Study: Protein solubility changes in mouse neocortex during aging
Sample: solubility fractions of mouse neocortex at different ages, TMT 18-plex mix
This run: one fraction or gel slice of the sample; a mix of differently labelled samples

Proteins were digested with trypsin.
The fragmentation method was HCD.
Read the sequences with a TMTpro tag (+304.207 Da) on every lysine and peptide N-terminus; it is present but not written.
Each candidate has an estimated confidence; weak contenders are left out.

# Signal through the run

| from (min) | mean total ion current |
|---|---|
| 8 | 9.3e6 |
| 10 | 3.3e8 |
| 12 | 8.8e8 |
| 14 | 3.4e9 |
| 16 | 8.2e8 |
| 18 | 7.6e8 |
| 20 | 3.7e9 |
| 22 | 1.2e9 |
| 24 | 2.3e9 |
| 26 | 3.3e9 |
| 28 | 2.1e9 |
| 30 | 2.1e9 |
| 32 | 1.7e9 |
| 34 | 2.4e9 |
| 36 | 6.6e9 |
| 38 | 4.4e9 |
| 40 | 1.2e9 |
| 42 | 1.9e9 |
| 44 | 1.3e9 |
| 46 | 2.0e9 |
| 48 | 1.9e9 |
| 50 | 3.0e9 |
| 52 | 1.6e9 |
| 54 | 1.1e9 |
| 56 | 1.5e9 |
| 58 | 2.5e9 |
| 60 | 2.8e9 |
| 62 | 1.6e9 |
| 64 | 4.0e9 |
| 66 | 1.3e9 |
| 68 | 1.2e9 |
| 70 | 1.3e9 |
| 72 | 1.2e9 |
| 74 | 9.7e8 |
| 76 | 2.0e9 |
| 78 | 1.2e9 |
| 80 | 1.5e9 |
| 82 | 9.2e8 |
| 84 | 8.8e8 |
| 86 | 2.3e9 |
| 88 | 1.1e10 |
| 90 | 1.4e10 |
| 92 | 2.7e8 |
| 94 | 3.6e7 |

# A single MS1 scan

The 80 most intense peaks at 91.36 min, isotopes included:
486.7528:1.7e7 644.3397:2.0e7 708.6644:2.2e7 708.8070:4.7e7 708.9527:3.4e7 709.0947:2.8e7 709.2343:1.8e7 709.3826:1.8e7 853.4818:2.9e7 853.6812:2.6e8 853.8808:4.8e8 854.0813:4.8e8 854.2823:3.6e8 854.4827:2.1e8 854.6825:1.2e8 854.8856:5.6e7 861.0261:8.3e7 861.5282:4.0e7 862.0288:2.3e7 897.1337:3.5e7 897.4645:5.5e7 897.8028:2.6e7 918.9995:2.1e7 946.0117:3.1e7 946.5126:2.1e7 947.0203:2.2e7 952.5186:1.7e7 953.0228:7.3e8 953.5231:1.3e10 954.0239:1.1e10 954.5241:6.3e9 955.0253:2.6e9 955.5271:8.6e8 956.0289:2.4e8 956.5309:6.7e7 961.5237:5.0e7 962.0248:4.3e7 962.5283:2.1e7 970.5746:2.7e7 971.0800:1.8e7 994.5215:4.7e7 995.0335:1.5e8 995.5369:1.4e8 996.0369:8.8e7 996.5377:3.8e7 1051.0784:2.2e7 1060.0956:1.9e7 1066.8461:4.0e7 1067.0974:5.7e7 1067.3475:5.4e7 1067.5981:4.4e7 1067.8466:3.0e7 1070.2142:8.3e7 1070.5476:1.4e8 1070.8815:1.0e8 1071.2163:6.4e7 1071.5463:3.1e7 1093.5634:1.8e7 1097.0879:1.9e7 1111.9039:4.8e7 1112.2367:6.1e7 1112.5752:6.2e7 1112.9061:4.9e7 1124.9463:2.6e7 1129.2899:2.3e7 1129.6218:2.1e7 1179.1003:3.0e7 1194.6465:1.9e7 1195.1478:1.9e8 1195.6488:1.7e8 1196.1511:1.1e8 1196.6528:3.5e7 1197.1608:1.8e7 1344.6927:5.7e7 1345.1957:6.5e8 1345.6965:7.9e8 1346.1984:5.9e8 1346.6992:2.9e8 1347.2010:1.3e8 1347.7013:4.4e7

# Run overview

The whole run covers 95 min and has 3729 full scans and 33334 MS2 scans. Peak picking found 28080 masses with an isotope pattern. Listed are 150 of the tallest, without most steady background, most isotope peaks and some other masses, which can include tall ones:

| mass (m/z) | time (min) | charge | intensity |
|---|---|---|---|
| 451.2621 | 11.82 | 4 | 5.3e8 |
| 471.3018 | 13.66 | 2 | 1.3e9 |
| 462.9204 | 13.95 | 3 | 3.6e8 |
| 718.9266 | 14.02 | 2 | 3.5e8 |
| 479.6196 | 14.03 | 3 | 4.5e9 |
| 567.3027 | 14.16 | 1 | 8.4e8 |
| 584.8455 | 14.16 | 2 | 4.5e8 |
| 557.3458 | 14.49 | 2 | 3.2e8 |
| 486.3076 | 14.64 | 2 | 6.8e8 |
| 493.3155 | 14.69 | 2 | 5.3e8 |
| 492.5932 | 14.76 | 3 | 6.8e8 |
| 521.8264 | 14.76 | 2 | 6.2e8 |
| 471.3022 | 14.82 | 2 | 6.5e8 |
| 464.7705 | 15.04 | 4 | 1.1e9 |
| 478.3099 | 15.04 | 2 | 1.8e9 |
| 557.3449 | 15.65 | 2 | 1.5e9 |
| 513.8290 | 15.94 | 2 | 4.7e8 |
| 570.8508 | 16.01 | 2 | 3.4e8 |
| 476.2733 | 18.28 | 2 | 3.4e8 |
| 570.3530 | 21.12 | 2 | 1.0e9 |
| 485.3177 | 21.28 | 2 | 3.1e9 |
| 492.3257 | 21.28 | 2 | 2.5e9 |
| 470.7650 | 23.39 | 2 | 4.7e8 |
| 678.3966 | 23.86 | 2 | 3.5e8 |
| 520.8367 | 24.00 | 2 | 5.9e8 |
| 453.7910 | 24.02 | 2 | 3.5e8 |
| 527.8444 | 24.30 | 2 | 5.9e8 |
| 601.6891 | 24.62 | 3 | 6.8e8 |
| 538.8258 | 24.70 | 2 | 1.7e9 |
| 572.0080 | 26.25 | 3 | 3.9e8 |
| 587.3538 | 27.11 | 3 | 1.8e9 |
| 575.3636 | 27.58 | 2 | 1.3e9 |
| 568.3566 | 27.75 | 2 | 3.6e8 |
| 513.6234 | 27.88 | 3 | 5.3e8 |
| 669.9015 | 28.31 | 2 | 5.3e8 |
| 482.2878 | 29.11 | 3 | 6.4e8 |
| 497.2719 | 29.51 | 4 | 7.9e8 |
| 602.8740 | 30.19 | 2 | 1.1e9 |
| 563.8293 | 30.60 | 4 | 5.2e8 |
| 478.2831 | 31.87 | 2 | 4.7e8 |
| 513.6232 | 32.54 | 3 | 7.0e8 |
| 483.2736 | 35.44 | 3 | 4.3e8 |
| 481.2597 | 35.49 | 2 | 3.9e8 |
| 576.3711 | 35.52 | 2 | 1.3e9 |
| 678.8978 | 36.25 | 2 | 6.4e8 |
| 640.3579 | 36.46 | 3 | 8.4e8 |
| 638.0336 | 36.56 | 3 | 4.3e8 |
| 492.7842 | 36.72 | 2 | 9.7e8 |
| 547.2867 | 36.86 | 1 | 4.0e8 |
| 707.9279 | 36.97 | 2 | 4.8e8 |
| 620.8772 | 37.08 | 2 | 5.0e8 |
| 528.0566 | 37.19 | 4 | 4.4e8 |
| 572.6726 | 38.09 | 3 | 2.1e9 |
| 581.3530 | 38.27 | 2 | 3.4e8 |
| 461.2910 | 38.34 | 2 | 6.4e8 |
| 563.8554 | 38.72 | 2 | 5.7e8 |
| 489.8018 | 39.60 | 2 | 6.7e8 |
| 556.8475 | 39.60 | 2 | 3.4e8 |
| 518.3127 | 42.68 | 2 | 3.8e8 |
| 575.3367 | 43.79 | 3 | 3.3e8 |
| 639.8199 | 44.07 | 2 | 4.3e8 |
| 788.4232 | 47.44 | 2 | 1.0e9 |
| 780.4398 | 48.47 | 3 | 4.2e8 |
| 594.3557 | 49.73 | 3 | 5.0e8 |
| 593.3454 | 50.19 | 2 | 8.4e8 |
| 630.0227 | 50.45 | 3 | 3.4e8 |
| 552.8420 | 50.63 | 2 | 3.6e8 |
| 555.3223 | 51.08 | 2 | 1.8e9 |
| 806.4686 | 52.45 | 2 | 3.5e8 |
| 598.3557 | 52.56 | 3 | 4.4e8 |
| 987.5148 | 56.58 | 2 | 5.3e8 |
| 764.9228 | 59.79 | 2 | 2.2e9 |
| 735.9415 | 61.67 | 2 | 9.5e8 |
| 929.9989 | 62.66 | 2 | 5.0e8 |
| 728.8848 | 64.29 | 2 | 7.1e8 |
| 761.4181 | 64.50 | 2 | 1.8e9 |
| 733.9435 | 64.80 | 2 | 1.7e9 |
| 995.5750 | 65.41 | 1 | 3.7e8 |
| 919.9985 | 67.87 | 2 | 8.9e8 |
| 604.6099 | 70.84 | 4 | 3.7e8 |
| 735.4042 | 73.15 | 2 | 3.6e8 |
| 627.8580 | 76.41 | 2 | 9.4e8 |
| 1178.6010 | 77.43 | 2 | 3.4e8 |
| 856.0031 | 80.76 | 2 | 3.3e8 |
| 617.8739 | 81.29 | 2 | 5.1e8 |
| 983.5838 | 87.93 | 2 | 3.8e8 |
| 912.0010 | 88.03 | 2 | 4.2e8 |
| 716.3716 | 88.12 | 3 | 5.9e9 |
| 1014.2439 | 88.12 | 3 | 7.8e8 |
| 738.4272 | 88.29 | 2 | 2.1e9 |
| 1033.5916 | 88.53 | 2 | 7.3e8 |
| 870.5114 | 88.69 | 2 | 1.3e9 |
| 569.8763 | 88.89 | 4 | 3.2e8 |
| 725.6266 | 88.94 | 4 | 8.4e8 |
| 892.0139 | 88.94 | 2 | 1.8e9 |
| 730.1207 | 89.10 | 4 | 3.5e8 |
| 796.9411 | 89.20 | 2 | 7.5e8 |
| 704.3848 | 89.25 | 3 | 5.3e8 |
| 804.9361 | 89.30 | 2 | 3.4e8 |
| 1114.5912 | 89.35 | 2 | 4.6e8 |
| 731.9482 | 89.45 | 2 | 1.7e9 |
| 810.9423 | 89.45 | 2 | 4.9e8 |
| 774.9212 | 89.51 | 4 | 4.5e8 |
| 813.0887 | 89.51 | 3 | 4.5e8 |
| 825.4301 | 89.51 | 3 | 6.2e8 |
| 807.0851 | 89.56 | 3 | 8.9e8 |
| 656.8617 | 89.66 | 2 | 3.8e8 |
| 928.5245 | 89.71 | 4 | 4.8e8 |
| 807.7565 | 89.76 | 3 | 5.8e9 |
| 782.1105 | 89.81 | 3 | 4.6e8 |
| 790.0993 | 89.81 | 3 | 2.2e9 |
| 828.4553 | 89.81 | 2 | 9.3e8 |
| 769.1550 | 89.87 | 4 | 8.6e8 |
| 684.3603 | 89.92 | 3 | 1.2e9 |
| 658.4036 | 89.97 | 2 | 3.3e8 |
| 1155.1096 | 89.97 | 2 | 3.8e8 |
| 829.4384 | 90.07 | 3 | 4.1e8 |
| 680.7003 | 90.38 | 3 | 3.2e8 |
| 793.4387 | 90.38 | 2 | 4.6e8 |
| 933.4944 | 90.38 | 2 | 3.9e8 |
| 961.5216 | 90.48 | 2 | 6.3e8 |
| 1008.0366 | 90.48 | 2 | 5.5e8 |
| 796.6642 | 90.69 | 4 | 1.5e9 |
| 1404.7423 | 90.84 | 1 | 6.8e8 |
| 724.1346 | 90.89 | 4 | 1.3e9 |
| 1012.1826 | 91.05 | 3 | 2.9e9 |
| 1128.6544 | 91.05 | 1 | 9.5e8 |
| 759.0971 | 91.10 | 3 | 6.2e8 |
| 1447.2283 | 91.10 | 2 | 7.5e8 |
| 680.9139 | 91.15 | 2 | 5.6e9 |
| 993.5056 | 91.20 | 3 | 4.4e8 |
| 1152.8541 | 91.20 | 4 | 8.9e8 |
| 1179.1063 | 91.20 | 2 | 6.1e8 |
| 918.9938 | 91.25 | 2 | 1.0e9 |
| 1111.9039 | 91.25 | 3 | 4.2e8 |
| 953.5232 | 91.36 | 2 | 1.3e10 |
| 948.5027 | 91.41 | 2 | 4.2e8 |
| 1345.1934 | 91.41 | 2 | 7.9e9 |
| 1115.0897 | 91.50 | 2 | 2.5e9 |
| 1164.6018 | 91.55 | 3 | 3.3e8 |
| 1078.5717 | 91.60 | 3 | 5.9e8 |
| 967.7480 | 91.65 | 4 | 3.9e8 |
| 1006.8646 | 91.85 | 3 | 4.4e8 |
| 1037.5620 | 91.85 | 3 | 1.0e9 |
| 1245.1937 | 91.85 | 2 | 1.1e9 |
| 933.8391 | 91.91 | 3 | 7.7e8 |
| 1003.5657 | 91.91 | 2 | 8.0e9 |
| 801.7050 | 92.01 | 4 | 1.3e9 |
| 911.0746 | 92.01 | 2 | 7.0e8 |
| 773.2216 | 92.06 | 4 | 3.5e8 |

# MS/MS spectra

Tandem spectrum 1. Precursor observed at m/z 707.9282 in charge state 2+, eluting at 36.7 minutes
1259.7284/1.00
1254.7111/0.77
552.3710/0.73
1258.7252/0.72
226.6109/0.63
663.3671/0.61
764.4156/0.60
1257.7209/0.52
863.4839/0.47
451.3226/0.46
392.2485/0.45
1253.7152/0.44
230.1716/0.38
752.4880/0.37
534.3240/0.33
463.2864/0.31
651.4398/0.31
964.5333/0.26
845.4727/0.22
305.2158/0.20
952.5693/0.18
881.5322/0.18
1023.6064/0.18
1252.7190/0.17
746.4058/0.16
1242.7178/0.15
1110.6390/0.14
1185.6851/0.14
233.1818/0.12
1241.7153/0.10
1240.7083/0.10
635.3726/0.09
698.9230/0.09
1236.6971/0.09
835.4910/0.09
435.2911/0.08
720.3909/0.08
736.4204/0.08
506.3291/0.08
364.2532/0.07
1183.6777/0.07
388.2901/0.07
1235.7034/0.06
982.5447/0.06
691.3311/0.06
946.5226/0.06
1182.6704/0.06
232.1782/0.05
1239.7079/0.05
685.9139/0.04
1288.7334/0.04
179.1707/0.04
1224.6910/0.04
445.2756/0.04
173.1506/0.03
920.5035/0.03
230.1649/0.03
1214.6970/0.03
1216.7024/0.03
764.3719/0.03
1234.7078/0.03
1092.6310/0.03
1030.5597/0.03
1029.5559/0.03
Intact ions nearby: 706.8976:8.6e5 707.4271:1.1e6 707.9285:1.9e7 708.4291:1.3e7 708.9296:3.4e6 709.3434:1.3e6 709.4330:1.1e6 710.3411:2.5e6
Peak labels:
| m/z | ion |
|---|---|
| 451.3226 | y1 |
| 552.3710 | y2 |
| 651.4398 | y3 |
| 752.4880 | y4 |
| 881.5322 | y5 |
| 952.5693 | y6 |
| 1023.6064 | y7 |
| 392.2485 | b1 |
| 463.2864 | b2 |
| 534.3240 | b3 |
| 663.3671 | b4 |
| 764.4156 | b5 |
| 863.4839 | b6 |
| 964.5333 | b7 |
| 445.2756 | b2-H2O |
| 746.4058 | b5-H2O |
| 845.4727 | b6-H2O |
| 946.5226 | b7-H2O |
| 364.2532 | a1 |
| 435.2911 | a2 |
| 506.3291 | a3 |
| 635.3726 | a4 |
| 736.4204 | a5 |
| 835.4910 | a6 |
| 698.9230 | precursor-H2O++ |
| 305.2158 | whole tag |
Rank 1: SAAETVTK - almost certain

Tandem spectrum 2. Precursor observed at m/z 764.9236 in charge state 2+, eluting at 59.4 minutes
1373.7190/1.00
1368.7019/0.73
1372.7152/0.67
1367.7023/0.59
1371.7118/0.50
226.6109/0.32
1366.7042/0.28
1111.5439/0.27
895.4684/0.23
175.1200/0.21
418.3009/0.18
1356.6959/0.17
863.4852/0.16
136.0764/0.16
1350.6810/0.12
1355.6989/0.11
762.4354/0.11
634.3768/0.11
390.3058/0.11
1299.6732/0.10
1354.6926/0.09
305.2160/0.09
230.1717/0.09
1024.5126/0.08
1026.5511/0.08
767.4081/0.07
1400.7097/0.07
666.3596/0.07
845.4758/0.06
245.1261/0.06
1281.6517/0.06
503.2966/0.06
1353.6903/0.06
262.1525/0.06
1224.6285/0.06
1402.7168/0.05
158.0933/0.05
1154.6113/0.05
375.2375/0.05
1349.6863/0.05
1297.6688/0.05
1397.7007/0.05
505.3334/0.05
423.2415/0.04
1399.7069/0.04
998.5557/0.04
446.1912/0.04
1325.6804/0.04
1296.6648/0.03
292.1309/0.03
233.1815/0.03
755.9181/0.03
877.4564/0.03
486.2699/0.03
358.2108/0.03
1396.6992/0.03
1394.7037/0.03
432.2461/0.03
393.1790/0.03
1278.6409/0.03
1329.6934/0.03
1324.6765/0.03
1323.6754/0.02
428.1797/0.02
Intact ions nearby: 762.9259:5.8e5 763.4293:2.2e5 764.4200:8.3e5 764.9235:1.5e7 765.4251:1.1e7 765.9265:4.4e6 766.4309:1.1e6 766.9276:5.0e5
Peak labels:
| m/z | ion |
|---|---|
| 175.1200 | y1 |
| 262.1525 | y2 |
| 375.2375 | y3 |
| 503.2966 | y4 |
| 666.3596 | y5 |
| 767.4081 | y6 |
| 895.4684 | y7 |
| 1024.5126 | y8 |
| 1111.5439 | y9 |
| 418.3009 | b1 |
| 505.3334 | b2 |
| 634.3768 | b3 |
| 762.4354 | b4 |
| 863.4852 | b5 |
| 1026.5511 | b6 |
| 1154.6113 | b7 |
| 158.0933 | y1-NH3 |
| 245.1261 | y2-NH3 |
| 358.2108 | y3-NH3 |
| 486.2699 | y4-NH3 |
| 877.4564 | y7-H2O |
| 845.4758 | b5-H2O |
| 390.3058 | a1 |
| 998.5557 | a6 |
| 755.9181 | precursor-H2O++ |
| 393.1790 | int(QTY) |
| 446.1912 | int(SEQT) |
| 136.0764 | imm. Y |
| 305.2160 | whole tag |
Rank 1: ISEQTYQLSR - almost certain

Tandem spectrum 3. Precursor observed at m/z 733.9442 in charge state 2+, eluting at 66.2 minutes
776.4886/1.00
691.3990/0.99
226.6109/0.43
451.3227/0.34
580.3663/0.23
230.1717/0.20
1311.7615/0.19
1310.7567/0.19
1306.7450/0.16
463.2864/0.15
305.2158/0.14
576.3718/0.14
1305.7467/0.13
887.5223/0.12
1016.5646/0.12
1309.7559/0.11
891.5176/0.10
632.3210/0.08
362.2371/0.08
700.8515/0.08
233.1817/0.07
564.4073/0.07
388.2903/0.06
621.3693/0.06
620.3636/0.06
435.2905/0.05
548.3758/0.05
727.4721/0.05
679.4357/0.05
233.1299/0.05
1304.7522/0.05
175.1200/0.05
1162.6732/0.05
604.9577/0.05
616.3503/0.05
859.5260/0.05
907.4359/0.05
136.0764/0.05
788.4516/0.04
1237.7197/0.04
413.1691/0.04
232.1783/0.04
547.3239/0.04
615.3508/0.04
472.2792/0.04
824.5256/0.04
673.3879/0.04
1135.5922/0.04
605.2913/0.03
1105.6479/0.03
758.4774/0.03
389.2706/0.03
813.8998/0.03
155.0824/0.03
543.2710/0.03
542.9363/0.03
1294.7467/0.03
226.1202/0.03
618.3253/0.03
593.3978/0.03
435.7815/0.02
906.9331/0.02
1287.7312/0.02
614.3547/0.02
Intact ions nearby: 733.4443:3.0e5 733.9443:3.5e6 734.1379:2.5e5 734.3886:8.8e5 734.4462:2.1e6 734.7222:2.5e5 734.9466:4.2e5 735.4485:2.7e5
Peak labels:
| m/z | ion |
|---|---|
| 451.3227 | y1 |
| 580.3663 | y2 |
| 679.4357 | y3 |
| 776.4886 | y4 |
| 891.5176 | y5 |
| 1105.6479 | y7 |
| 362.2371 | b1 |
| 463.2864 | b2 |
| 576.3718 | b3 |
| 691.3990 | b4 |
| 788.4516 | b5 |
| 887.5223 | b6 |
| 1016.5646 | b7 |
| 758.4774 | y4-H2O |
| 673.3879 | b4-H2O |
| 435.2905 | a2 |
| 548.3758 | a3 |
| 859.5260 | a6 |
| 305.2158 | whole tag |
Rank 1: GTLDPVEK - almost certain

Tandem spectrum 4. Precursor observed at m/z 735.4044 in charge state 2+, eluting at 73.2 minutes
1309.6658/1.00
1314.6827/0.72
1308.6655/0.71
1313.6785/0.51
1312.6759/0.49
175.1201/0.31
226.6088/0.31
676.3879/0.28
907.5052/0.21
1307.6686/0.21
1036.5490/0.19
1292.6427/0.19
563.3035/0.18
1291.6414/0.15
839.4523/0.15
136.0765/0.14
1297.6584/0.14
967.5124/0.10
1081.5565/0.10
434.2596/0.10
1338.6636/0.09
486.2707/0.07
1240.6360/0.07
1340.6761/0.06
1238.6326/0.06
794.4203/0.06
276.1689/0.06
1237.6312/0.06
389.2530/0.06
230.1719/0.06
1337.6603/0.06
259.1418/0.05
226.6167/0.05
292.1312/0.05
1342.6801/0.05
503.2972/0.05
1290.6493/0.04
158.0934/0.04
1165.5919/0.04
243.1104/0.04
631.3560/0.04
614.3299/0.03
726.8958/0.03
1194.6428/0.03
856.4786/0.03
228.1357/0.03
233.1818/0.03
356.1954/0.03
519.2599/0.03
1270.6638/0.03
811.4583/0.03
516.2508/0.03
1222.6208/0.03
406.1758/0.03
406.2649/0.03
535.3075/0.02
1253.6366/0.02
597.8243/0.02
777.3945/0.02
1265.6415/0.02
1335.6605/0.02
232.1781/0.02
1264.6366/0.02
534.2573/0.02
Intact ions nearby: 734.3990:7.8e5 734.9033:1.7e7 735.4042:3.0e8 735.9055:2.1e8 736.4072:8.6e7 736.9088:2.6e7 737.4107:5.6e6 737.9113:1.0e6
Peak labels:
| m/z | ion |
|---|---|
| 175.1201 | y1 |
| 276.1689 | y2 |
| 389.2530 | y3 |
| 503.2972 | y4 |
| 631.3560 | y5 |
| 794.4203 | y6 |
| 907.5052 | y7 |
| 1036.5490 | y8 |
| 434.2596 | b1 |
| 563.3035 | b2 |
| 676.3879 | b3 |
| 839.4523 | b4 |
| 967.5124 | b5 |
| 1081.5565 | b6 |
| 1194.6428 | b7 |
| 158.0934 | y1-NH3 |
| 259.1418 | y2-NH3 |
| 486.2707 | y4-NH3 |
| 614.3299 | y5-NH3 |
| 777.3945 | y6-NH3 |
| 406.2649 | a1 |
| 535.3075 | a2 |
| 811.4583 | a4 |
| 726.8958 | precursor-NH3++ |
| 356.1954 | int(QNL) |
| 406.1758 | int(YQN) |
| 519.2599 | int(LYQN) |
| 534.2573 | int(ELYQ) |
| 136.0765 | imm. Y |
Rank 1: EELYQNLTR - almost certain

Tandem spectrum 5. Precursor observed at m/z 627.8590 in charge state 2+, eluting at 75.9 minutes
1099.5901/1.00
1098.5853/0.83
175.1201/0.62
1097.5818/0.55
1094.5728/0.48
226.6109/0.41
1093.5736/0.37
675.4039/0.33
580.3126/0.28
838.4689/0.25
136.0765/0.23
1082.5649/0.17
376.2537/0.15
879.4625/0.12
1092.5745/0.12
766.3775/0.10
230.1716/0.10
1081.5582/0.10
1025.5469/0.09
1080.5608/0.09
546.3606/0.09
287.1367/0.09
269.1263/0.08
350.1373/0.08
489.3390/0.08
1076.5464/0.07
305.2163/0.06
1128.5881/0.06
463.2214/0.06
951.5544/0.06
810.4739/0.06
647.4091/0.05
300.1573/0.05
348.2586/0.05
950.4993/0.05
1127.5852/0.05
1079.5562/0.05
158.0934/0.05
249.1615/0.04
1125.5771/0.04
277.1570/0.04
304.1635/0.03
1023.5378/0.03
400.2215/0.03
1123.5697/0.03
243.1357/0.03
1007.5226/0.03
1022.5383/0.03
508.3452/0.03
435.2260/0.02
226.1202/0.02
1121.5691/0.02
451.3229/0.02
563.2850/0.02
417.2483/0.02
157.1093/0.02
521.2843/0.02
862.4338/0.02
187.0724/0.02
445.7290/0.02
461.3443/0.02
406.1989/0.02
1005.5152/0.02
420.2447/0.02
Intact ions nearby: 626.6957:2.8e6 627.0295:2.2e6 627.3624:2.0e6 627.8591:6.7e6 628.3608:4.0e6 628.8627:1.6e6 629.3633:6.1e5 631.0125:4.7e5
Peak labels:
| m/z | ion |
|---|---|
| 175.1201 | y1 |
| 304.1635 | y2 |
| 417.2483 | y3 |
| 580.3126 | y4 |
| 766.3775 | y6 |
| 879.4625 | y7 |
| 376.2537 | b1 |
| 489.3390 | b2 |
| 546.3606 | b3 |
| 675.4039 | b4 |
| 838.4689 | b5 |
| 951.5544 | b6 |
| 157.1093 | y1-H2O |
| 158.0934 | y1-NH3 |
| 287.1367 | y2-NH3 |
| 400.2215 | y3-NH3 |
| 563.2850 | y4-NH3 |
| 862.4338 | y7-NH3 |
| 348.2586 | a1 |
| 461.3443 | a2 |
| 647.4091 | a4 |
| 810.4739 | a5 |
| 300.1573 | int(LGE) |
| 350.1373 | int(GEY) |
| 406.1989 | int(EYL) |
| 463.2214 | int(LGEY) |
| 136.0765 | imm. Y |
| 305.2163 | whole tag |
Rank 1: ALGEYLER - almost certain

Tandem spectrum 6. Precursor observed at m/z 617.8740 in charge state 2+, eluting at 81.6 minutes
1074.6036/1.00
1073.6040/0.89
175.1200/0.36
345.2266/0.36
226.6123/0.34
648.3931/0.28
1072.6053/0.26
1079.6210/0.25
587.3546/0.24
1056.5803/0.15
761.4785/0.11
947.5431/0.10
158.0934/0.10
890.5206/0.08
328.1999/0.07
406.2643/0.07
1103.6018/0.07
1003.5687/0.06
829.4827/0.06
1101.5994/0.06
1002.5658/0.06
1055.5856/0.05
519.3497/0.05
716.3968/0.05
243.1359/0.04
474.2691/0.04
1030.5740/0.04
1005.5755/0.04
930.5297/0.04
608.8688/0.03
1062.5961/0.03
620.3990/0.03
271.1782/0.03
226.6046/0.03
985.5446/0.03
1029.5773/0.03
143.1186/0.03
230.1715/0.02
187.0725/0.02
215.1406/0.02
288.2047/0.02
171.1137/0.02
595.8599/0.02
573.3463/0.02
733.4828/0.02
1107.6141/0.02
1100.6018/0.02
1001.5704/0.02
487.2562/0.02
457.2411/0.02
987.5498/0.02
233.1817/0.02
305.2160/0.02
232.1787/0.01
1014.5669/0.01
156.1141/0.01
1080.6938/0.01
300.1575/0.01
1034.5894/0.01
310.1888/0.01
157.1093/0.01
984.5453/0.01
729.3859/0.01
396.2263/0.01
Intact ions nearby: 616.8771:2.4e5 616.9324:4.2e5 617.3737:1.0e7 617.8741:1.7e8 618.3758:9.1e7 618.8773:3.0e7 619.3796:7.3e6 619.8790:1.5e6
Peak labels:
| m/z | ion |
|---|---|
| 175.1200 | y1 |
| 288.2047 | y2 |
| 345.2266 | y3 |
| 474.2691 | y4 |
| 587.3546 | y5 |
| 716.3968 | y6 |
| 829.4827 | y7 |
| 406.2643 | b1 |
| 519.3497 | b2 |
| 648.3931 | b3 |
| 761.4785 | b4 |
| 890.5206 | b5 |
| 947.5431 | b6 |
| 157.1093 | y1-H2O |
| 158.0934 | y1-NH3 |
| 271.1782 | y2-NH3 |
| 328.1999 | y3-NH3 |
| 457.2411 | y4-NH3 |
| 620.3990 | a3 |
| 733.4828 | a4 |
| 608.8688 | precursor-H2O++ |
| 300.1575 | int(IEG) |
| 305.2160 | whole tag |
Rank 1: TIEIEGLR - almost certain

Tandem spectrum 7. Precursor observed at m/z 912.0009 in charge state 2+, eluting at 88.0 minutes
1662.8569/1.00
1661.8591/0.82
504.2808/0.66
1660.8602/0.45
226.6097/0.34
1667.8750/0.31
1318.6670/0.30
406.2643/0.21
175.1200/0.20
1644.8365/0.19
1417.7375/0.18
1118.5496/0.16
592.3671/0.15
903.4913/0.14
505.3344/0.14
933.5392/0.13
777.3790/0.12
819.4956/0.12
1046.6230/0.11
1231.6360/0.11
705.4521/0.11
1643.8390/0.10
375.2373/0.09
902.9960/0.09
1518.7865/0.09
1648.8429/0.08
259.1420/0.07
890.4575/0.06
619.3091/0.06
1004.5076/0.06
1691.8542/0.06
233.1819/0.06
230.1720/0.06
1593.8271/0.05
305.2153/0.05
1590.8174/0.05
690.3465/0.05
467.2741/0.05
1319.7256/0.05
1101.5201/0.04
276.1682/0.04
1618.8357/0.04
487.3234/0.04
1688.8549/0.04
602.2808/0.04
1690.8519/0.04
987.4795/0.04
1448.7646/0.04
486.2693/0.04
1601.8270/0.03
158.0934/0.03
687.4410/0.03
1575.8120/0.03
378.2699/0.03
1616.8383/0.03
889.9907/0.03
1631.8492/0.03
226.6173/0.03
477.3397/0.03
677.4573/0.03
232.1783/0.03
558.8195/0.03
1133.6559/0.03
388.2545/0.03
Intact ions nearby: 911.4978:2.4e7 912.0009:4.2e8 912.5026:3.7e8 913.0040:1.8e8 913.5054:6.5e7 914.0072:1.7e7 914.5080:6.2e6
Peak labels:
| m/z | ion |
|---|---|
| 175.1200 | y1 |
| 276.1682 | y2 |
| 375.2373 | y3 |
| 504.2808 | y4 |
| 619.3091 | y5 |
| 690.3465 | y6 |
| 777.3790 | y7 |
| 890.4575 | y8 |
| 1004.5076 | y9 |
| 1118.5496 | y10 |
| 1231.6360 | y11 |
| 1318.6670 | y12 |
| 1417.7375 | y13 |
| 406.2643 | b1 |
| 505.3344 | b2 |
| 592.3671 | b3 |
| 705.4521 | b4 |
| 819.4956 | b5 |
| 933.5392 | b6 |
| 1046.6230 | b7 |
| 1133.6559 | b8 |
| 1319.7256 | b10 |
| 1448.7646 | b11 |
| 158.0934 | y1-NH3 |
| 259.1420 | y2-NH3 |
| 486.2693 | y4-H2O |
| 602.2808 | y5-NH3 |
| 987.4795 | y9-NH3 |
| 1101.5201 | y10-NH3 |
| 487.3234 | b2-H2O |
| 687.4410 | b4-H2O |
| 1631.8492 | b13-NH3 |
| 378.2699 | a1 |
| 477.3397 | a2 |
| 677.4573 | a4 |
| 902.9960 | precursor-H2O++ |
| 903.4913 | precursor-NH3++ |
| 305.2153 | whole tag |
Rank 1: TVSLNNLSADEVTR - almost certain

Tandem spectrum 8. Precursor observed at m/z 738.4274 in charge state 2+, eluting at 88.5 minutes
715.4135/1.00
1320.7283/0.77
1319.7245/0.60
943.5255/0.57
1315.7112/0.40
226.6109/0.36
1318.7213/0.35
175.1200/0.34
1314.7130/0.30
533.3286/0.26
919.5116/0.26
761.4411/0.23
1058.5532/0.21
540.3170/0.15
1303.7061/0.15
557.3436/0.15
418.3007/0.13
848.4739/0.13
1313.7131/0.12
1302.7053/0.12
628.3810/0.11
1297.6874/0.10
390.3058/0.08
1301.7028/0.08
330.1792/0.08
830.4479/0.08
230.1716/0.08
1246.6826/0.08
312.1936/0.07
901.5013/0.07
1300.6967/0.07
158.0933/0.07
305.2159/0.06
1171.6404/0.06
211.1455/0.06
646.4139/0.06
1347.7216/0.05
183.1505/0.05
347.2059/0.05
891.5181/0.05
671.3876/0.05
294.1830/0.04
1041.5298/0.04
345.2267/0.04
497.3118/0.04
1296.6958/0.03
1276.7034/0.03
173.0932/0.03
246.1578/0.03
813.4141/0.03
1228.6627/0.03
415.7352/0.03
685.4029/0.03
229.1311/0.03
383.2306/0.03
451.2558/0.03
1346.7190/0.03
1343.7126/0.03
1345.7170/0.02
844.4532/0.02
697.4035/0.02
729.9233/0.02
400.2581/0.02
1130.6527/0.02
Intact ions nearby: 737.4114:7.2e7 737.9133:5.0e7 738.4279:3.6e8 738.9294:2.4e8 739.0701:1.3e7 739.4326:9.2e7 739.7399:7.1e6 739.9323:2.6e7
Peak labels:
| m/z | ion |
|---|---|
| 175.1200 | y1 |
| 246.1578 | y2 |
| 347.2059 | y3 |
| 557.3436 | y5 |
| 628.3810 | y6 |
| 715.4135 | y7 |
| 830.4479 | y8 |
| 943.5255 | y9 |
| 1058.5532 | y10 |
| 418.3007 | b1 |
| 533.3286 | b2 |
| 646.4139 | b3 |
| 761.4411 | b4 |
| 848.4739 | b5 |
| 919.5116 | b6 |
| 158.0933 | y1-NH3 |
| 229.1311 | y2-NH3 |
| 330.1792 | y3-NH3 |
| 540.3170 | y5-NH3 |
| 697.4035 | y7-H2O |
| 813.4141 | y8-NH3 |
| 1041.5298 | y10-NH3 |
| 901.5013 | b6-H2O |
| 390.3058 | a1 |
| 891.5181 | a6 |
| 173.0932 | int(TA) |
| 183.1505 | int(PI-CO) |
| 211.1455 | int(PI) |
| 294.1830 | int(PIT-H2O) |
| 312.1936 | int(PIT) |
| 383.2306 | int(APIT) |
| 305.2159 | whole tag |
Rank 1: LDIDSAPITAR - almost certain

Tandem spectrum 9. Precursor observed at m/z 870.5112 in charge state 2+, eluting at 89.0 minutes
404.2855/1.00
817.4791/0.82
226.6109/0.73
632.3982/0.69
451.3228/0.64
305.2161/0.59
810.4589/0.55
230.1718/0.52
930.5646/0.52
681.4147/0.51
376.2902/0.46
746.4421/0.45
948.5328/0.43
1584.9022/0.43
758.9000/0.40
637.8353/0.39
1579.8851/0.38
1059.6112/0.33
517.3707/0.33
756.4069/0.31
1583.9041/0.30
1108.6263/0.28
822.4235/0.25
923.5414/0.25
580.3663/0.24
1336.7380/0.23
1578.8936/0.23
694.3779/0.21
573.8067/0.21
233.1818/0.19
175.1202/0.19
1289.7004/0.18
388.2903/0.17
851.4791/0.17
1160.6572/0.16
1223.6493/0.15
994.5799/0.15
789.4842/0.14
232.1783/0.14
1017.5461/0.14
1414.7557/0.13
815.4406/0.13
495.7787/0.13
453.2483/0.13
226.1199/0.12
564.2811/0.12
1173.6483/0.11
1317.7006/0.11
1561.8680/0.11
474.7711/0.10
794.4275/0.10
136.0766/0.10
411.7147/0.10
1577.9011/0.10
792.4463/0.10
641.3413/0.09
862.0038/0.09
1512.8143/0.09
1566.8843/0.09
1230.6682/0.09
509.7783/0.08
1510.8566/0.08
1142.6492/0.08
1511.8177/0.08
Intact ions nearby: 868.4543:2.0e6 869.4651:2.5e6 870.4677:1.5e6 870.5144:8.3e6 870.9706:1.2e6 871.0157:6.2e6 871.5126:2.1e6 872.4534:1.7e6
Peak labels:
| m/z | ion |
|---|---|
| 451.3228 | y1 |
| 580.3663 | y2 |
| 681.4147 | y3 |
| 810.4589 | y4 |
| 923.5414 | y5 |
| 994.5799 | y6 |
| 1108.6263 | y7 |
| 1223.6493 | y8 |
| 1336.7380 | y9 |
| 404.2855 | b1 |
| 517.3707 | b2 |
| 632.3982 | b3 |
| 746.4421 | b4 |
| 817.4791 | b5 |
| 930.5646 | b6 |
| 1059.6112 | b7 |
| 1160.6572 | b8 |
| 1289.7004 | b9 |
| 792.4463 | y4-H2O |
| 1142.6492 | b8-H2O |
| 376.2902 | a1 |
| 789.4842 | a5 |
| 862.0038 | precursor-NH3++ |
| 305.2161 | whole tag |
Rank 1: VLDNAIETEK - almost certain

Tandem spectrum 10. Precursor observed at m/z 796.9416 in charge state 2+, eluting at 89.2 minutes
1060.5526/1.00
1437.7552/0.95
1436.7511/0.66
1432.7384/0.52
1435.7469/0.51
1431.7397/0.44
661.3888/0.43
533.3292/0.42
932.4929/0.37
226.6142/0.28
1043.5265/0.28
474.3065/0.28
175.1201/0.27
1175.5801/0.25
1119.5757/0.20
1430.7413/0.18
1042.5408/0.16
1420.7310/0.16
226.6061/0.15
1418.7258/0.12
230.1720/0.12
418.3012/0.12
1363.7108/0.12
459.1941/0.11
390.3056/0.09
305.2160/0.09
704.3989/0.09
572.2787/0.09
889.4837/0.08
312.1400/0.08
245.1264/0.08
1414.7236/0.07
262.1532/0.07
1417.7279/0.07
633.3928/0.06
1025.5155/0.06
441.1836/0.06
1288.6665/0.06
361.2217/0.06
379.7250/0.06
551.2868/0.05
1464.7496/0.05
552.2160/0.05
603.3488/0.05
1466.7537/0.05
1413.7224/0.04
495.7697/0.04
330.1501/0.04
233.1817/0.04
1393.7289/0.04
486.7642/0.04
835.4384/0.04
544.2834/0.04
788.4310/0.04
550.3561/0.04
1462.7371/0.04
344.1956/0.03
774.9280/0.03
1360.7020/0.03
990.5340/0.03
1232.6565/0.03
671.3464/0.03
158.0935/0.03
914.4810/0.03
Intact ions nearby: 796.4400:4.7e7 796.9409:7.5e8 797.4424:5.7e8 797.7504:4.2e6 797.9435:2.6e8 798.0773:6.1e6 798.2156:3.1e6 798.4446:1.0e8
Peak labels:
| m/z | ion |
|---|---|
| 175.1201 | y1 |
| 262.1532 | y2 |
| 361.2217 | y3 |
| 474.3065 | y4 |
| 603.3488 | y5 |
| 704.3989 | y6 |
| 835.4384 | y7 |
| 932.4929 | y8 |
| 1060.5526 | y9 |
| 1175.5801 | y10 |
| 418.3012 | b1 |
| 533.3292 | b2 |
| 661.3888 | b3 |
| 889.4837 | b5 |
| 990.5340 | b6 |
| 1119.5757 | b7 |
| 1232.6565 | b8 |
| 158.0935 | y1-NH3 |
| 245.1264 | y2-NH3 |
| 344.1956 | y3-NH3 |
| 914.4810 | y8-H2O |
| 1042.5408 | y9-H2O |
| 1043.5265 | y9-NH3 |
| 390.3056 | a1 |
| 633.3928 | a3 |
| 788.4310 | precursor-NH3++ |
| 312.1400 | int(PMT-H2O) |
| 330.1501 | int(PMT) |
| 459.1941 | int(PMTE) |
| 572.2787 | int(PMTEI) |
| 671.3464 | int(PMTEIV) |
| 305.2160 | whole tag |
Rank 1: LDQPMTEIVSR - almost certain

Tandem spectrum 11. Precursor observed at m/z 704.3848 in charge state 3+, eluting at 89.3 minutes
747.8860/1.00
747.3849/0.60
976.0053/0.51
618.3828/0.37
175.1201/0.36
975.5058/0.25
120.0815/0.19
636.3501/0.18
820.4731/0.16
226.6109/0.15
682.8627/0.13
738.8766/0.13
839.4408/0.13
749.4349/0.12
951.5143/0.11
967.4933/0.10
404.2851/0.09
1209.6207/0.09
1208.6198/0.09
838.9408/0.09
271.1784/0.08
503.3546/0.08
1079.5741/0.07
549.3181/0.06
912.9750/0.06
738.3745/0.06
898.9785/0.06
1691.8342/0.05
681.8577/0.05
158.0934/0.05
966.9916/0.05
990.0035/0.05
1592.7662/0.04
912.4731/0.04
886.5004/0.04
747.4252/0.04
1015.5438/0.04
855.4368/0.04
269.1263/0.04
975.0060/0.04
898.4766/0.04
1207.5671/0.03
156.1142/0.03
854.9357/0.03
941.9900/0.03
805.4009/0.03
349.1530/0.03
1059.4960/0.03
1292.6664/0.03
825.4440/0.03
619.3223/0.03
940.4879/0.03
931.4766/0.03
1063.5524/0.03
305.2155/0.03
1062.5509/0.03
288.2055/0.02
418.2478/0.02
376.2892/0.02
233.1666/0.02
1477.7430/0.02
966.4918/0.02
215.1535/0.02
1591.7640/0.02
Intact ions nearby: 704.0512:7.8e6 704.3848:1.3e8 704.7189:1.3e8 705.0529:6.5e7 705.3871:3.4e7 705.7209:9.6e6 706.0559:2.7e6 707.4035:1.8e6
Peak labels:
| m/z | ion |
|---|---|
| 175.1201 | y1 |
| 288.2055 | y2 |
| 549.3181 | y5 |
| 636.3501 | y6 |
| 749.4349 | y7 |
| 820.4731 | y8 |
| 951.5143 | y9 |
| 1079.5741 | y10 |
| 1208.6198 | y11 |
| 682.8627 | y12++ |
| 747.3849 | y13++ |
| 404.2851 | b1 |
| 503.3546 | b2 |
| 618.3828 | b3 |
| 747.4252 | b4 |
| 681.8577 | b9++ |
| 838.9408 | b13++ |
| 912.4731 | b14++ |
| 158.0934 | y1-NH3 |
| 271.1784 | y2-NH3 |
| 418.2478 | y3-NH3 |
| 619.3223 | y6-NH3 |
| 1062.5509 | y10-NH3 |
| 738.3745 | y13-H2O++ |
| 738.8766 | y13-NH3++ |
| 1591.7640 | y14-NH3 |
| 886.5004 | b5-NH3 |
| 1015.5438 | b6-NH3 |
| 376.2892 | a1 |
| 349.1530 | int(SGGF) |
| 120.0815 | imm. F |
| 305.2155 | whole tag |
| 747.8860 | y13++ isotope |
| 839.4408 | b13++ isotope |
| 912.9750 | b14++ isotope |
| 1063.5524 | y10-NH3 isotope |
| 1209.6207 | y11 isotope |
| 1592.7662 | y14-NH3 isotope |
Rank 1: VVDEREQMAISGGFIR - almost certain

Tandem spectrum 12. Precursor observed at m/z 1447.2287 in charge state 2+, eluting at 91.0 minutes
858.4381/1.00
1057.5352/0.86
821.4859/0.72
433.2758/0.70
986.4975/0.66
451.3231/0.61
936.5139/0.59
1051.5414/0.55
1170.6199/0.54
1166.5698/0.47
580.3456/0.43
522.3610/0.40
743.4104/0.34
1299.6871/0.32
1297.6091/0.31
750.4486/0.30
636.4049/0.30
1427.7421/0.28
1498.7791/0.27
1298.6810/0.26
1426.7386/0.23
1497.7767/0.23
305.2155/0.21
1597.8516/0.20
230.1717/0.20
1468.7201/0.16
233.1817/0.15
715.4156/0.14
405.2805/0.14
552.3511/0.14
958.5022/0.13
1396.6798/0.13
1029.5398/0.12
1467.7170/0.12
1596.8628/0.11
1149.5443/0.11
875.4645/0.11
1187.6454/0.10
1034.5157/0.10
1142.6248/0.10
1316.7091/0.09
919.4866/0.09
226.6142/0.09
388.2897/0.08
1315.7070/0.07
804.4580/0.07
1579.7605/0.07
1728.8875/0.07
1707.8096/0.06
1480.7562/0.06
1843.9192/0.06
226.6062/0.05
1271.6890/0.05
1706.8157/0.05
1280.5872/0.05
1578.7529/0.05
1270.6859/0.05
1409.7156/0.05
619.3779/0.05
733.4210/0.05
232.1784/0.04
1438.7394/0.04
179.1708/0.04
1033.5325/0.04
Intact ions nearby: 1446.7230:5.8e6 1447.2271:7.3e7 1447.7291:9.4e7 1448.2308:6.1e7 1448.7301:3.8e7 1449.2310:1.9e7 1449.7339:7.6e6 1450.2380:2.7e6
Peak labels:
| m/z | ion |
|---|---|
| 451.3231 | y1 |
| 522.3610 | y2 |
| 636.4049 | y3 |
| 750.4486 | y4 |
| 821.4859 | y5 |
| 936.5139 | y6 |
| 1051.5414 | y7 |
| 1166.5698 | y8 |
| 1297.6091 | y9 |
| 1396.6798 | y10 |
| 1467.7170 | y11 |
| 433.2758 | b1 |
| 580.3456 | b2 |
| 743.4104 | b3 |
| 858.4381 | b4 |
| 986.4975 | b5 |
| 1057.5352 | b6 |
| 1170.6199 | b7 |
| 1298.6810 | b8 |
| 1426.7386 | b9 |
| 1497.7767 | b10 |
| 619.3779 | y3-NH3 |
| 733.4210 | y4-NH3 |
| 804.4580 | y5-NH3 |
| 919.4866 | y6-NH3 |
| 1033.5325 | y7-H2O |
| 1034.5157 | y7-NH3 |
| 1149.5443 | y8-NH3 |
| 1280.5872 | y9-NH3 |
| 1578.7529 | y12-NH3 |
| 1706.8157 | y13-NH3 |
| 1409.7156 | b9-NH3 |
| 1480.7562 | b10-NH3 |
| 405.2805 | a1 |
| 552.3511 | a2 |
| 715.4156 | a3 |
| 958.5022 | a5 |
| 1029.5398 | a6 |
| 1142.6248 | a7 |
| 1270.6859 | a8 |
| 305.2155 | whole tag |
| 1271.6890 | a8 isotope |
| 1299.6871 | b8 isotope |
| 1427.7421 | b9 isotope |
| 1468.7201 | y11 isotope |
| 1498.7791 | b10 isotope |
| 1579.7605 | y12-NH3 isotope |
| 1707.8096 | y13-NH3 isotope |
Rank 1: QFYDQALQQAVMDDDANNAK - almost certain

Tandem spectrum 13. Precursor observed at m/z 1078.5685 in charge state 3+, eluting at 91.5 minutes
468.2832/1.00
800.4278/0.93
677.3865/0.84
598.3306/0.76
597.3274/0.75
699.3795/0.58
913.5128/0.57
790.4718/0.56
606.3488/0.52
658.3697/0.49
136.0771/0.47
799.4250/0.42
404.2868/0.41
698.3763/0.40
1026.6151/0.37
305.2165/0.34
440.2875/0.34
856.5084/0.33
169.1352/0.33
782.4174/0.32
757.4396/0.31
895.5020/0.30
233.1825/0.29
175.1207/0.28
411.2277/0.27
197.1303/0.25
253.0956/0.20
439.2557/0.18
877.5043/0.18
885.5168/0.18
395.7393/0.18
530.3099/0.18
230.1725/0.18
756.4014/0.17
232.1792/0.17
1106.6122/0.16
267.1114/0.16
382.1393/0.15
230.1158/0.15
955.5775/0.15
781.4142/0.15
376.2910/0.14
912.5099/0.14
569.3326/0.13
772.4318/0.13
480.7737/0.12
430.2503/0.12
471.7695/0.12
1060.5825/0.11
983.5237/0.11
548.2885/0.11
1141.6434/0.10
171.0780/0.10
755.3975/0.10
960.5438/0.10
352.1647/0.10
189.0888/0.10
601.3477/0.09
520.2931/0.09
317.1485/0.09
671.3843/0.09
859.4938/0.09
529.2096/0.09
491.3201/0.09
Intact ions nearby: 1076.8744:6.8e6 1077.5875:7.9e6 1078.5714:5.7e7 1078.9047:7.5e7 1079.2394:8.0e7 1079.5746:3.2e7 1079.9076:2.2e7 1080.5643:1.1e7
Peak labels:
| m/z | ion |
|---|---|
| 175.1207 | y1 |
| 530.3099 | y6 |
| 601.3477 | y7 |
| 658.3697 | y8 |
| 757.4396 | y9 |
| 856.5084 | y10 |
| 955.5775 | y11 |
| 1026.6151 | y12 |
| 1141.6434 | y13 |
| 404.2868 | b1 |
| 491.3201 | b2 |
| 606.3488 | b3 |
| 677.3865 | b4 |
| 790.4718 | b5 |
| 877.5043 | b6 |
| 1106.6122 | b8 |
| 859.4938 | b6-H2O |
| 960.5438 | b7-H2O |
| 376.2910 | a1 |
| 317.1485 | int(STQ) |
| 352.1647 | int(VDH) |
| 382.1393 | int(DHE) |
| 411.2277 | int(PVVD) |
| 529.2096 | int(DHEF) |
| 548.2885 | int(PVVDH) |
| 136.0771 | imm. Y |
| 305.2165 | whole tag |
Rank 1: VSDAISTQYPVVDHEFDAVVVGAGGAGLR - almost certain

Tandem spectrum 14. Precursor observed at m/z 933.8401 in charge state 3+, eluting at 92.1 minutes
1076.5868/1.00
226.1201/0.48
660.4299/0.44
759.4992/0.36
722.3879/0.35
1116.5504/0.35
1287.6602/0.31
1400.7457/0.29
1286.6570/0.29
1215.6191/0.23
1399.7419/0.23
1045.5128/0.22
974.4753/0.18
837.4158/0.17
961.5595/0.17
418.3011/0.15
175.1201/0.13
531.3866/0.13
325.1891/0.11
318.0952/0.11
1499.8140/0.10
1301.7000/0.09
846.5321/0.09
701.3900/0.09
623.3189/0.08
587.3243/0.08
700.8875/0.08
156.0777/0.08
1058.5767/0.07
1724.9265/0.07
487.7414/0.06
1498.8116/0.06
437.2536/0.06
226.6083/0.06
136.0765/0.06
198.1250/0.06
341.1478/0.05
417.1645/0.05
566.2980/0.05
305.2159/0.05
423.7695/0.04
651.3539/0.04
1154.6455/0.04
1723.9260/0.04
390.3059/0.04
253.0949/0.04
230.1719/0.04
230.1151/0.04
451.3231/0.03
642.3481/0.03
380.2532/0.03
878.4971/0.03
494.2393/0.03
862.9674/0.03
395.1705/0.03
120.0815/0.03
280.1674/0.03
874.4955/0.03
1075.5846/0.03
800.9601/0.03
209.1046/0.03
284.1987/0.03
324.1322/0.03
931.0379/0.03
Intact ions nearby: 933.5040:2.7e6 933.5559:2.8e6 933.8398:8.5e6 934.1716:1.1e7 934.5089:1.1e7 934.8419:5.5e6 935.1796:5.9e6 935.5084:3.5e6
Peak labels:
| m/z | ion |
|---|---|
| 175.1201 | y1 |
| 437.2536 | y3 |
| 566.2980 | y4 |
| 623.3189 | y5 |
| 722.3879 | y6 |
| 837.4158 | y7 |
| 974.4753 | y8 |
| 487.7414 | y8++ |
| 1045.5128 | y9 |
| 1116.5504 | y10 |
| 1215.6191 | y11 |
| 1286.6570 | y12 |
| 1399.7419 | y13 |
| 1498.8116 | y14 |
| 1723.9260 | y16 |
| 418.3011 | b1 |
| 531.3866 | b2 |
| 660.4299 | b3 |
| 759.4992 | b4 |
| 846.5321 | b5 |
| 961.5595 | b6 |
| 1076.5868 | b7 |
| 1301.7000 | b9 |
| 1058.5767 | b7-H2O |
| 390.3059 | a1 |
| 198.1250 | int(PQ-CO) |
| 209.1046 | int(AH) |
| 226.1201 | int(PQ) |
| 253.0949 | int(HD) |
| 284.1987 | int(VLA) |
| 318.0952 | int(SDD) |
| 324.1322 | int(AHD) |
| 325.1891 | int(PQV) |
| 341.1478 | int(DPQ) |
| 395.1705 | int(AAHD) |
| 417.1645 | int(VSDD) |
| 136.0765 | imm. Y |
| 305.2159 | whole tag |
| 1287.6602 | y12 isotope |
| 1400.7457 | y13 isotope |
| 1499.8140 | y14 isotope |
| 1724.9265 | y16 isotope |
Rank 1: LLEVSDDPQVLAVAAHDVGEYVR - almost certain

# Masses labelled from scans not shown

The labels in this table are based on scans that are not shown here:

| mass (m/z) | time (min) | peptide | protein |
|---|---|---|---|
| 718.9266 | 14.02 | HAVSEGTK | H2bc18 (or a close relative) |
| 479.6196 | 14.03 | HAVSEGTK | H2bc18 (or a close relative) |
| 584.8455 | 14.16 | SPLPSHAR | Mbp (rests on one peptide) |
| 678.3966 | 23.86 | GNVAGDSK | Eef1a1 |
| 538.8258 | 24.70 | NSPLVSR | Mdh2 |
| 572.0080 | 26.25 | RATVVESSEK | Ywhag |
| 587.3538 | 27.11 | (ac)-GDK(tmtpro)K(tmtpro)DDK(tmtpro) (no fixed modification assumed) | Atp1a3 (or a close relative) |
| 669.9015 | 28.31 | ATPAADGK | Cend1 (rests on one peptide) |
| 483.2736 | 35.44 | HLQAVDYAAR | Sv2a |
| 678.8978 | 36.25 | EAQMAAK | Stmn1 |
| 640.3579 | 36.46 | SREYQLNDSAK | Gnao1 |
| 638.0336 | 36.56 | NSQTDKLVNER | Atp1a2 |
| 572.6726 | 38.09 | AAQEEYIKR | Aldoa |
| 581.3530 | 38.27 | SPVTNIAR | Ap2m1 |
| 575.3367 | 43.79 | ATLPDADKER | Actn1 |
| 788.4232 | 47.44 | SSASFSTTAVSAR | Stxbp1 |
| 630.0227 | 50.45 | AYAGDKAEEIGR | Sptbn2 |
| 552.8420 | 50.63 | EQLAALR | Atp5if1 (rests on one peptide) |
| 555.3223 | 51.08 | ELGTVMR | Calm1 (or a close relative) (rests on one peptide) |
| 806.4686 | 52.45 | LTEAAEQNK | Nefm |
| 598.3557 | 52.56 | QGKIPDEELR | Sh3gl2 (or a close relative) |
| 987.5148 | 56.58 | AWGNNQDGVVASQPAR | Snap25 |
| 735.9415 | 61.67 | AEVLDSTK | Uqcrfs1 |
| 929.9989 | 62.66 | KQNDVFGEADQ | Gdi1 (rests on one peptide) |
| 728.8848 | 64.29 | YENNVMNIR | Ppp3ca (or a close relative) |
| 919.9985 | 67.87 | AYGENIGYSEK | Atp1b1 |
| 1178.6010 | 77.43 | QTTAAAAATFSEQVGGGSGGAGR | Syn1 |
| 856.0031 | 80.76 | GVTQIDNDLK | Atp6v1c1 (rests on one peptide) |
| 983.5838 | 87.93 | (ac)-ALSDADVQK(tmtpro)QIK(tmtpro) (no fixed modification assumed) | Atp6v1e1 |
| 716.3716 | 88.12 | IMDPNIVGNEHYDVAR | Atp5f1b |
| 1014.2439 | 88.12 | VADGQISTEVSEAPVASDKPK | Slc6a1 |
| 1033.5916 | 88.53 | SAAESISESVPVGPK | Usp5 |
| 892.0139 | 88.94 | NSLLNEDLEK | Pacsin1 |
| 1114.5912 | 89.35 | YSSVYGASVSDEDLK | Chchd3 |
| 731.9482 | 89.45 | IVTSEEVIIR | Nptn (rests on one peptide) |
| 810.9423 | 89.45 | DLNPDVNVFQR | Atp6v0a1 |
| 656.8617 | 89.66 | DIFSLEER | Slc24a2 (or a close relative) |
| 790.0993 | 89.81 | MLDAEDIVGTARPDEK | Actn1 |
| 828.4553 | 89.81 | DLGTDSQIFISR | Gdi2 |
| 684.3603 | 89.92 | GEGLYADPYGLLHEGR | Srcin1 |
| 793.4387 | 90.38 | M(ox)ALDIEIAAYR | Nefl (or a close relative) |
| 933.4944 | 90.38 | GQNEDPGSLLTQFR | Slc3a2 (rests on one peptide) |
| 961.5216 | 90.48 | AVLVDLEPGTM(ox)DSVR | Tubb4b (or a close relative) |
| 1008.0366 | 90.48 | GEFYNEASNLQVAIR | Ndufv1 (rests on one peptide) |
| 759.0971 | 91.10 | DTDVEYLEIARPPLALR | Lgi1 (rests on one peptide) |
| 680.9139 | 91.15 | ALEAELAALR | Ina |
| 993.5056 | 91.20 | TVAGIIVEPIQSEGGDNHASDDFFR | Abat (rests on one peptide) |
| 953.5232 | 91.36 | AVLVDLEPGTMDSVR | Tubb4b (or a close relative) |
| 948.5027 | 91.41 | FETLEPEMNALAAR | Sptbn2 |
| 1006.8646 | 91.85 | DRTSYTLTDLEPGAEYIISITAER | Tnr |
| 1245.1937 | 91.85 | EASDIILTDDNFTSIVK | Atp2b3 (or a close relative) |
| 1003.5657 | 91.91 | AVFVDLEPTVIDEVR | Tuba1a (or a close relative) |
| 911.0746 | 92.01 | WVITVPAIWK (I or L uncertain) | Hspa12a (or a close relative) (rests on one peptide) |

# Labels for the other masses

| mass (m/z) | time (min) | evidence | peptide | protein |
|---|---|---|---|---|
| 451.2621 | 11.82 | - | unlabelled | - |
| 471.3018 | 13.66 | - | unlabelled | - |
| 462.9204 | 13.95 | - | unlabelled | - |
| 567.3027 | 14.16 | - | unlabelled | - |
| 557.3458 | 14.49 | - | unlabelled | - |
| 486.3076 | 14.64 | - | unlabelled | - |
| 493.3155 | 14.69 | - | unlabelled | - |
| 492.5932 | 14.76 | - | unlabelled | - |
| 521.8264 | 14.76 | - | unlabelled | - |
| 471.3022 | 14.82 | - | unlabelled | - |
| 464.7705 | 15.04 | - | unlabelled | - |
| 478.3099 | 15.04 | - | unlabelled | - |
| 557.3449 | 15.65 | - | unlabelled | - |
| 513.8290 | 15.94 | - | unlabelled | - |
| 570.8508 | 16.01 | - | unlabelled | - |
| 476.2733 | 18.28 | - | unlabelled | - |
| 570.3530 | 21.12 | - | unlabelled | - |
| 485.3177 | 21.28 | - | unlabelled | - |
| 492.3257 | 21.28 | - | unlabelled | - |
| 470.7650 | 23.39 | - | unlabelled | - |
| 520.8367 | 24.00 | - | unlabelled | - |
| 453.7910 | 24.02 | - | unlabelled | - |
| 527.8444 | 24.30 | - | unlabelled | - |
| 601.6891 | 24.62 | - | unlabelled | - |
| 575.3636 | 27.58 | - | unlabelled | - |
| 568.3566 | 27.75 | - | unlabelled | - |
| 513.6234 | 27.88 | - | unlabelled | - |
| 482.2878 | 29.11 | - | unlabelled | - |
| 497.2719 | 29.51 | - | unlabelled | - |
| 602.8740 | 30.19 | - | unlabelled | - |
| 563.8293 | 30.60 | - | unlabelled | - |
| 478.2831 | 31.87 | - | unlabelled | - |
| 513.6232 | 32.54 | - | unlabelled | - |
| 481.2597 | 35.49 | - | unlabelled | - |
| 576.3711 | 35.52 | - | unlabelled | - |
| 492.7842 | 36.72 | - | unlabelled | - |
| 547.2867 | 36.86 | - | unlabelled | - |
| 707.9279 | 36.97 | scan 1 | SAAETVTK | Hspe1 |
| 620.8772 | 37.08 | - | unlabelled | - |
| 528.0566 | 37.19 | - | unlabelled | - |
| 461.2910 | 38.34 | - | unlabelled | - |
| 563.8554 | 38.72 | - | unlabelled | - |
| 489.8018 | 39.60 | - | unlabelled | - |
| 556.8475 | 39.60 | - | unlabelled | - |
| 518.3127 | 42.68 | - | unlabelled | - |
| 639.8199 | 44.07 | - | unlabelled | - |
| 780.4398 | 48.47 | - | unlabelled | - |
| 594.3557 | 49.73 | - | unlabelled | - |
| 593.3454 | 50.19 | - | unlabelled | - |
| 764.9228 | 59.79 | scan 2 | ISEQTYQLSR | Stxbp1 |
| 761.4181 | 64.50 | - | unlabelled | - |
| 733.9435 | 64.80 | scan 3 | GTLDPVEK | Hspa8 |
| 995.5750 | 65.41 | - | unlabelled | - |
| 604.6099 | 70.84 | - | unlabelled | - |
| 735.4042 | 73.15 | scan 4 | EELYQNLTR | Sptan1 |
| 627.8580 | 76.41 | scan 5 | ALGEYLER | Dync1h1 |
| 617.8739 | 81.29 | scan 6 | TIEIEGLR | Ina |
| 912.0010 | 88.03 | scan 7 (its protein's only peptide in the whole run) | TVSLNNLSADEVTR | Ndufa2 (rests on one peptide) |
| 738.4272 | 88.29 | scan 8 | LDIDSAPITAR | Pkm |
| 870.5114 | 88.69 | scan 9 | VLDNAIETEK | Sptbn1 |
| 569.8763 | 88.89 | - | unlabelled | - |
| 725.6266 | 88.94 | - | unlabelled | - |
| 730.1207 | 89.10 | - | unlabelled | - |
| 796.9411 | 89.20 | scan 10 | LDQPMTEIVSR | Uba1 |
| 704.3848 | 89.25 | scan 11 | VVDEREQMAISGGFIR | Snap25 |
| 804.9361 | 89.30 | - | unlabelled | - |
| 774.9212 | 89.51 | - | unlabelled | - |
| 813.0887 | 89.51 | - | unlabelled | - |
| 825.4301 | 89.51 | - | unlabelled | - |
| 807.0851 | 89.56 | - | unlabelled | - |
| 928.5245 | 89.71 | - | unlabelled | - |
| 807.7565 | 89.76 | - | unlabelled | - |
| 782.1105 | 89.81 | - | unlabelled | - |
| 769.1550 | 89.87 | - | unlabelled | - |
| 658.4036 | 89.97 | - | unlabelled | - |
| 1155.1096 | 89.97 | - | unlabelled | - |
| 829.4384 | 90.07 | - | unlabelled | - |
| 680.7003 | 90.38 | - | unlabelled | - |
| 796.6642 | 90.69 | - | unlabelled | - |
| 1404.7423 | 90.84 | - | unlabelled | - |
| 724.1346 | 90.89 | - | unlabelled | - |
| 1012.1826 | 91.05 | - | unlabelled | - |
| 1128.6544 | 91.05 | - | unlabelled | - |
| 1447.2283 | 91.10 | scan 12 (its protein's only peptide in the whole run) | QFYDQALQQAVMDDDANNAK | Cd81 (rests on one peptide) |
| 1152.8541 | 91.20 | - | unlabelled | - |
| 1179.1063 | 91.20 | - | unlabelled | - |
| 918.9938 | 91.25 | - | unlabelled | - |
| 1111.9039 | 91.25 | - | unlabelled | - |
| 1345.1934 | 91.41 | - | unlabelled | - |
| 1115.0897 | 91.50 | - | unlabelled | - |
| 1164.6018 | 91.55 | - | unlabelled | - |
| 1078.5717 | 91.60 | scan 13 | VSDAISTQYPVVDHEFDAVVVGAGGAGLR | Sdha |
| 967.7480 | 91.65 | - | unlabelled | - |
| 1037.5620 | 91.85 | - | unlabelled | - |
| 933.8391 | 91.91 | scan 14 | LLEVSDDPQVLAVAAHDVGEYVR | Atp6v1h |
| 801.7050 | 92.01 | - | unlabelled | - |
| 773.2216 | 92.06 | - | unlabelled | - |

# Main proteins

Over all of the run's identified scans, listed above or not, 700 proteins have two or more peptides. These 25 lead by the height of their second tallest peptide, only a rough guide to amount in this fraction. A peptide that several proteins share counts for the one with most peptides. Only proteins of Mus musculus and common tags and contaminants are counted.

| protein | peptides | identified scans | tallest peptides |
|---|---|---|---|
| Syntaxin-binding protein 1 (Stxbp1, O08599) | 3 | 44 | 2.2e9 1.0e9 0 |
| Synaptosomal-associated protein 25 (Snap25, P60879) | 2 | 25 | 5.3e8 5.3e8 |
| Alpha-internexin (Ina, P46660) | 4 | 11 | 5.6e9 5.1e8 6.5e6 |
| Dihydropyrimidinase-related protein 2 (Dpysl2, O08553) | 5 | 33 | 3.5e9 3.9e8 4.3e6 |
| Spectrin beta chain (Sptbn2, Q68FG2) | 14 | 37 | 4.2e8 3.4e8 2.1e8 |
| Alpha-actinin-1 (Actn1, Q7TPR4) | 6 | 17 | 2.2e9 3.3e8 1.3e7 |
| Neurofilament light polypeptide (Nefl, P08551) | 6 | 42 | 4.6e8 3.1e8 5.9e7 |
| Microtubule-associated protein 1B (Map1b, P14873) | 6 | 19 | 3.2e8 3.1e8 2.2e8 |
| Tubulin alpha-1A chain (Tuba1a, P68369) (or a close relative) | 2 | 24 | 8.0e9 2.9e8 |
| Sodium/potassium-transporting ATPase subunit alpha-3 (Atp1a3, Q6PIC6) | 8 | 16 | 1.8e9 2.8e8 1.4e7 |
| Spectrin alpha chain, non-erythrocytic 1 (Sptan1, P16546) | 11 | 43 | 3.6e8 2.5e8 1.4e8 |
| Heat shock cognate 71 kDa protein (Hspa8, P63017) | 6 | 57 | 1.7e9 2.4e8 8.2e7 |
| Myeloid leukemia factor 2 (Mlf2, Q99KX1) | 3 | 13 | 2.2e8 2.0e8 0 |
| Heat shock protein 105 kDa (Hsph1, Q61699) | 2 | 11 | 2.0e8 2.0e8 |
| Phosphatidylethanolamine-binding protein 1 (Pebp1, P70296) | 2 | 6 | 6.0e8 2.0e8 |
| Calcium/calmodulin-dependent protein kinase type II subunit beta (Camk2b, P28652) (or a close relative) | 2 | 6 | 2.2e8 1.9e8 |
| Histone H1.0 (H1-0, P10922) | 2 | 14 | 3.1e8 1.8e8 |
| Ubiquitin carboxyl-terminal hydrolase 5 (Usp5, P56399) | 3 | 10 | 7.3e8 1.7e8 0 |
| Neurofilament medium polypeptide (Nefm, P08553) | 6 | 28 | 3.5e8 1.6e8 1.2e8 |
| Ubiquitin-like modifier-activating enzyme 1 (Uba1, Q02053) | 4 | 24 | 7.5e8 1.6e8 3.6e7 |
| Transgelin-3 (Tagln3, Q9R1Q8) (or a close relative) | 2 | 49 | 2.7e8 1.5e8 |
| V-type proton ATPase catalytic subunit A (Atp6v1a, P50516) | 5 | 23 | 1.5e8 1.5e8 6.5e7 |
| Clathrin heavy chain 1 (Cltc, Q68FD5) | 5 | 18 | 3.5e8 1.5e8 1.1e8 |
| SRC kinase signaling inhibitor 1 (Srcin1, Q9QWI6) | 6 | 13 | 1.2e9 1.5e8 5.6e7 |
| Stress-70 protein, mitochondrial (Hspa9, P38647) | 4 | 12 | 1.5e8 1.5e8 1.1e7 |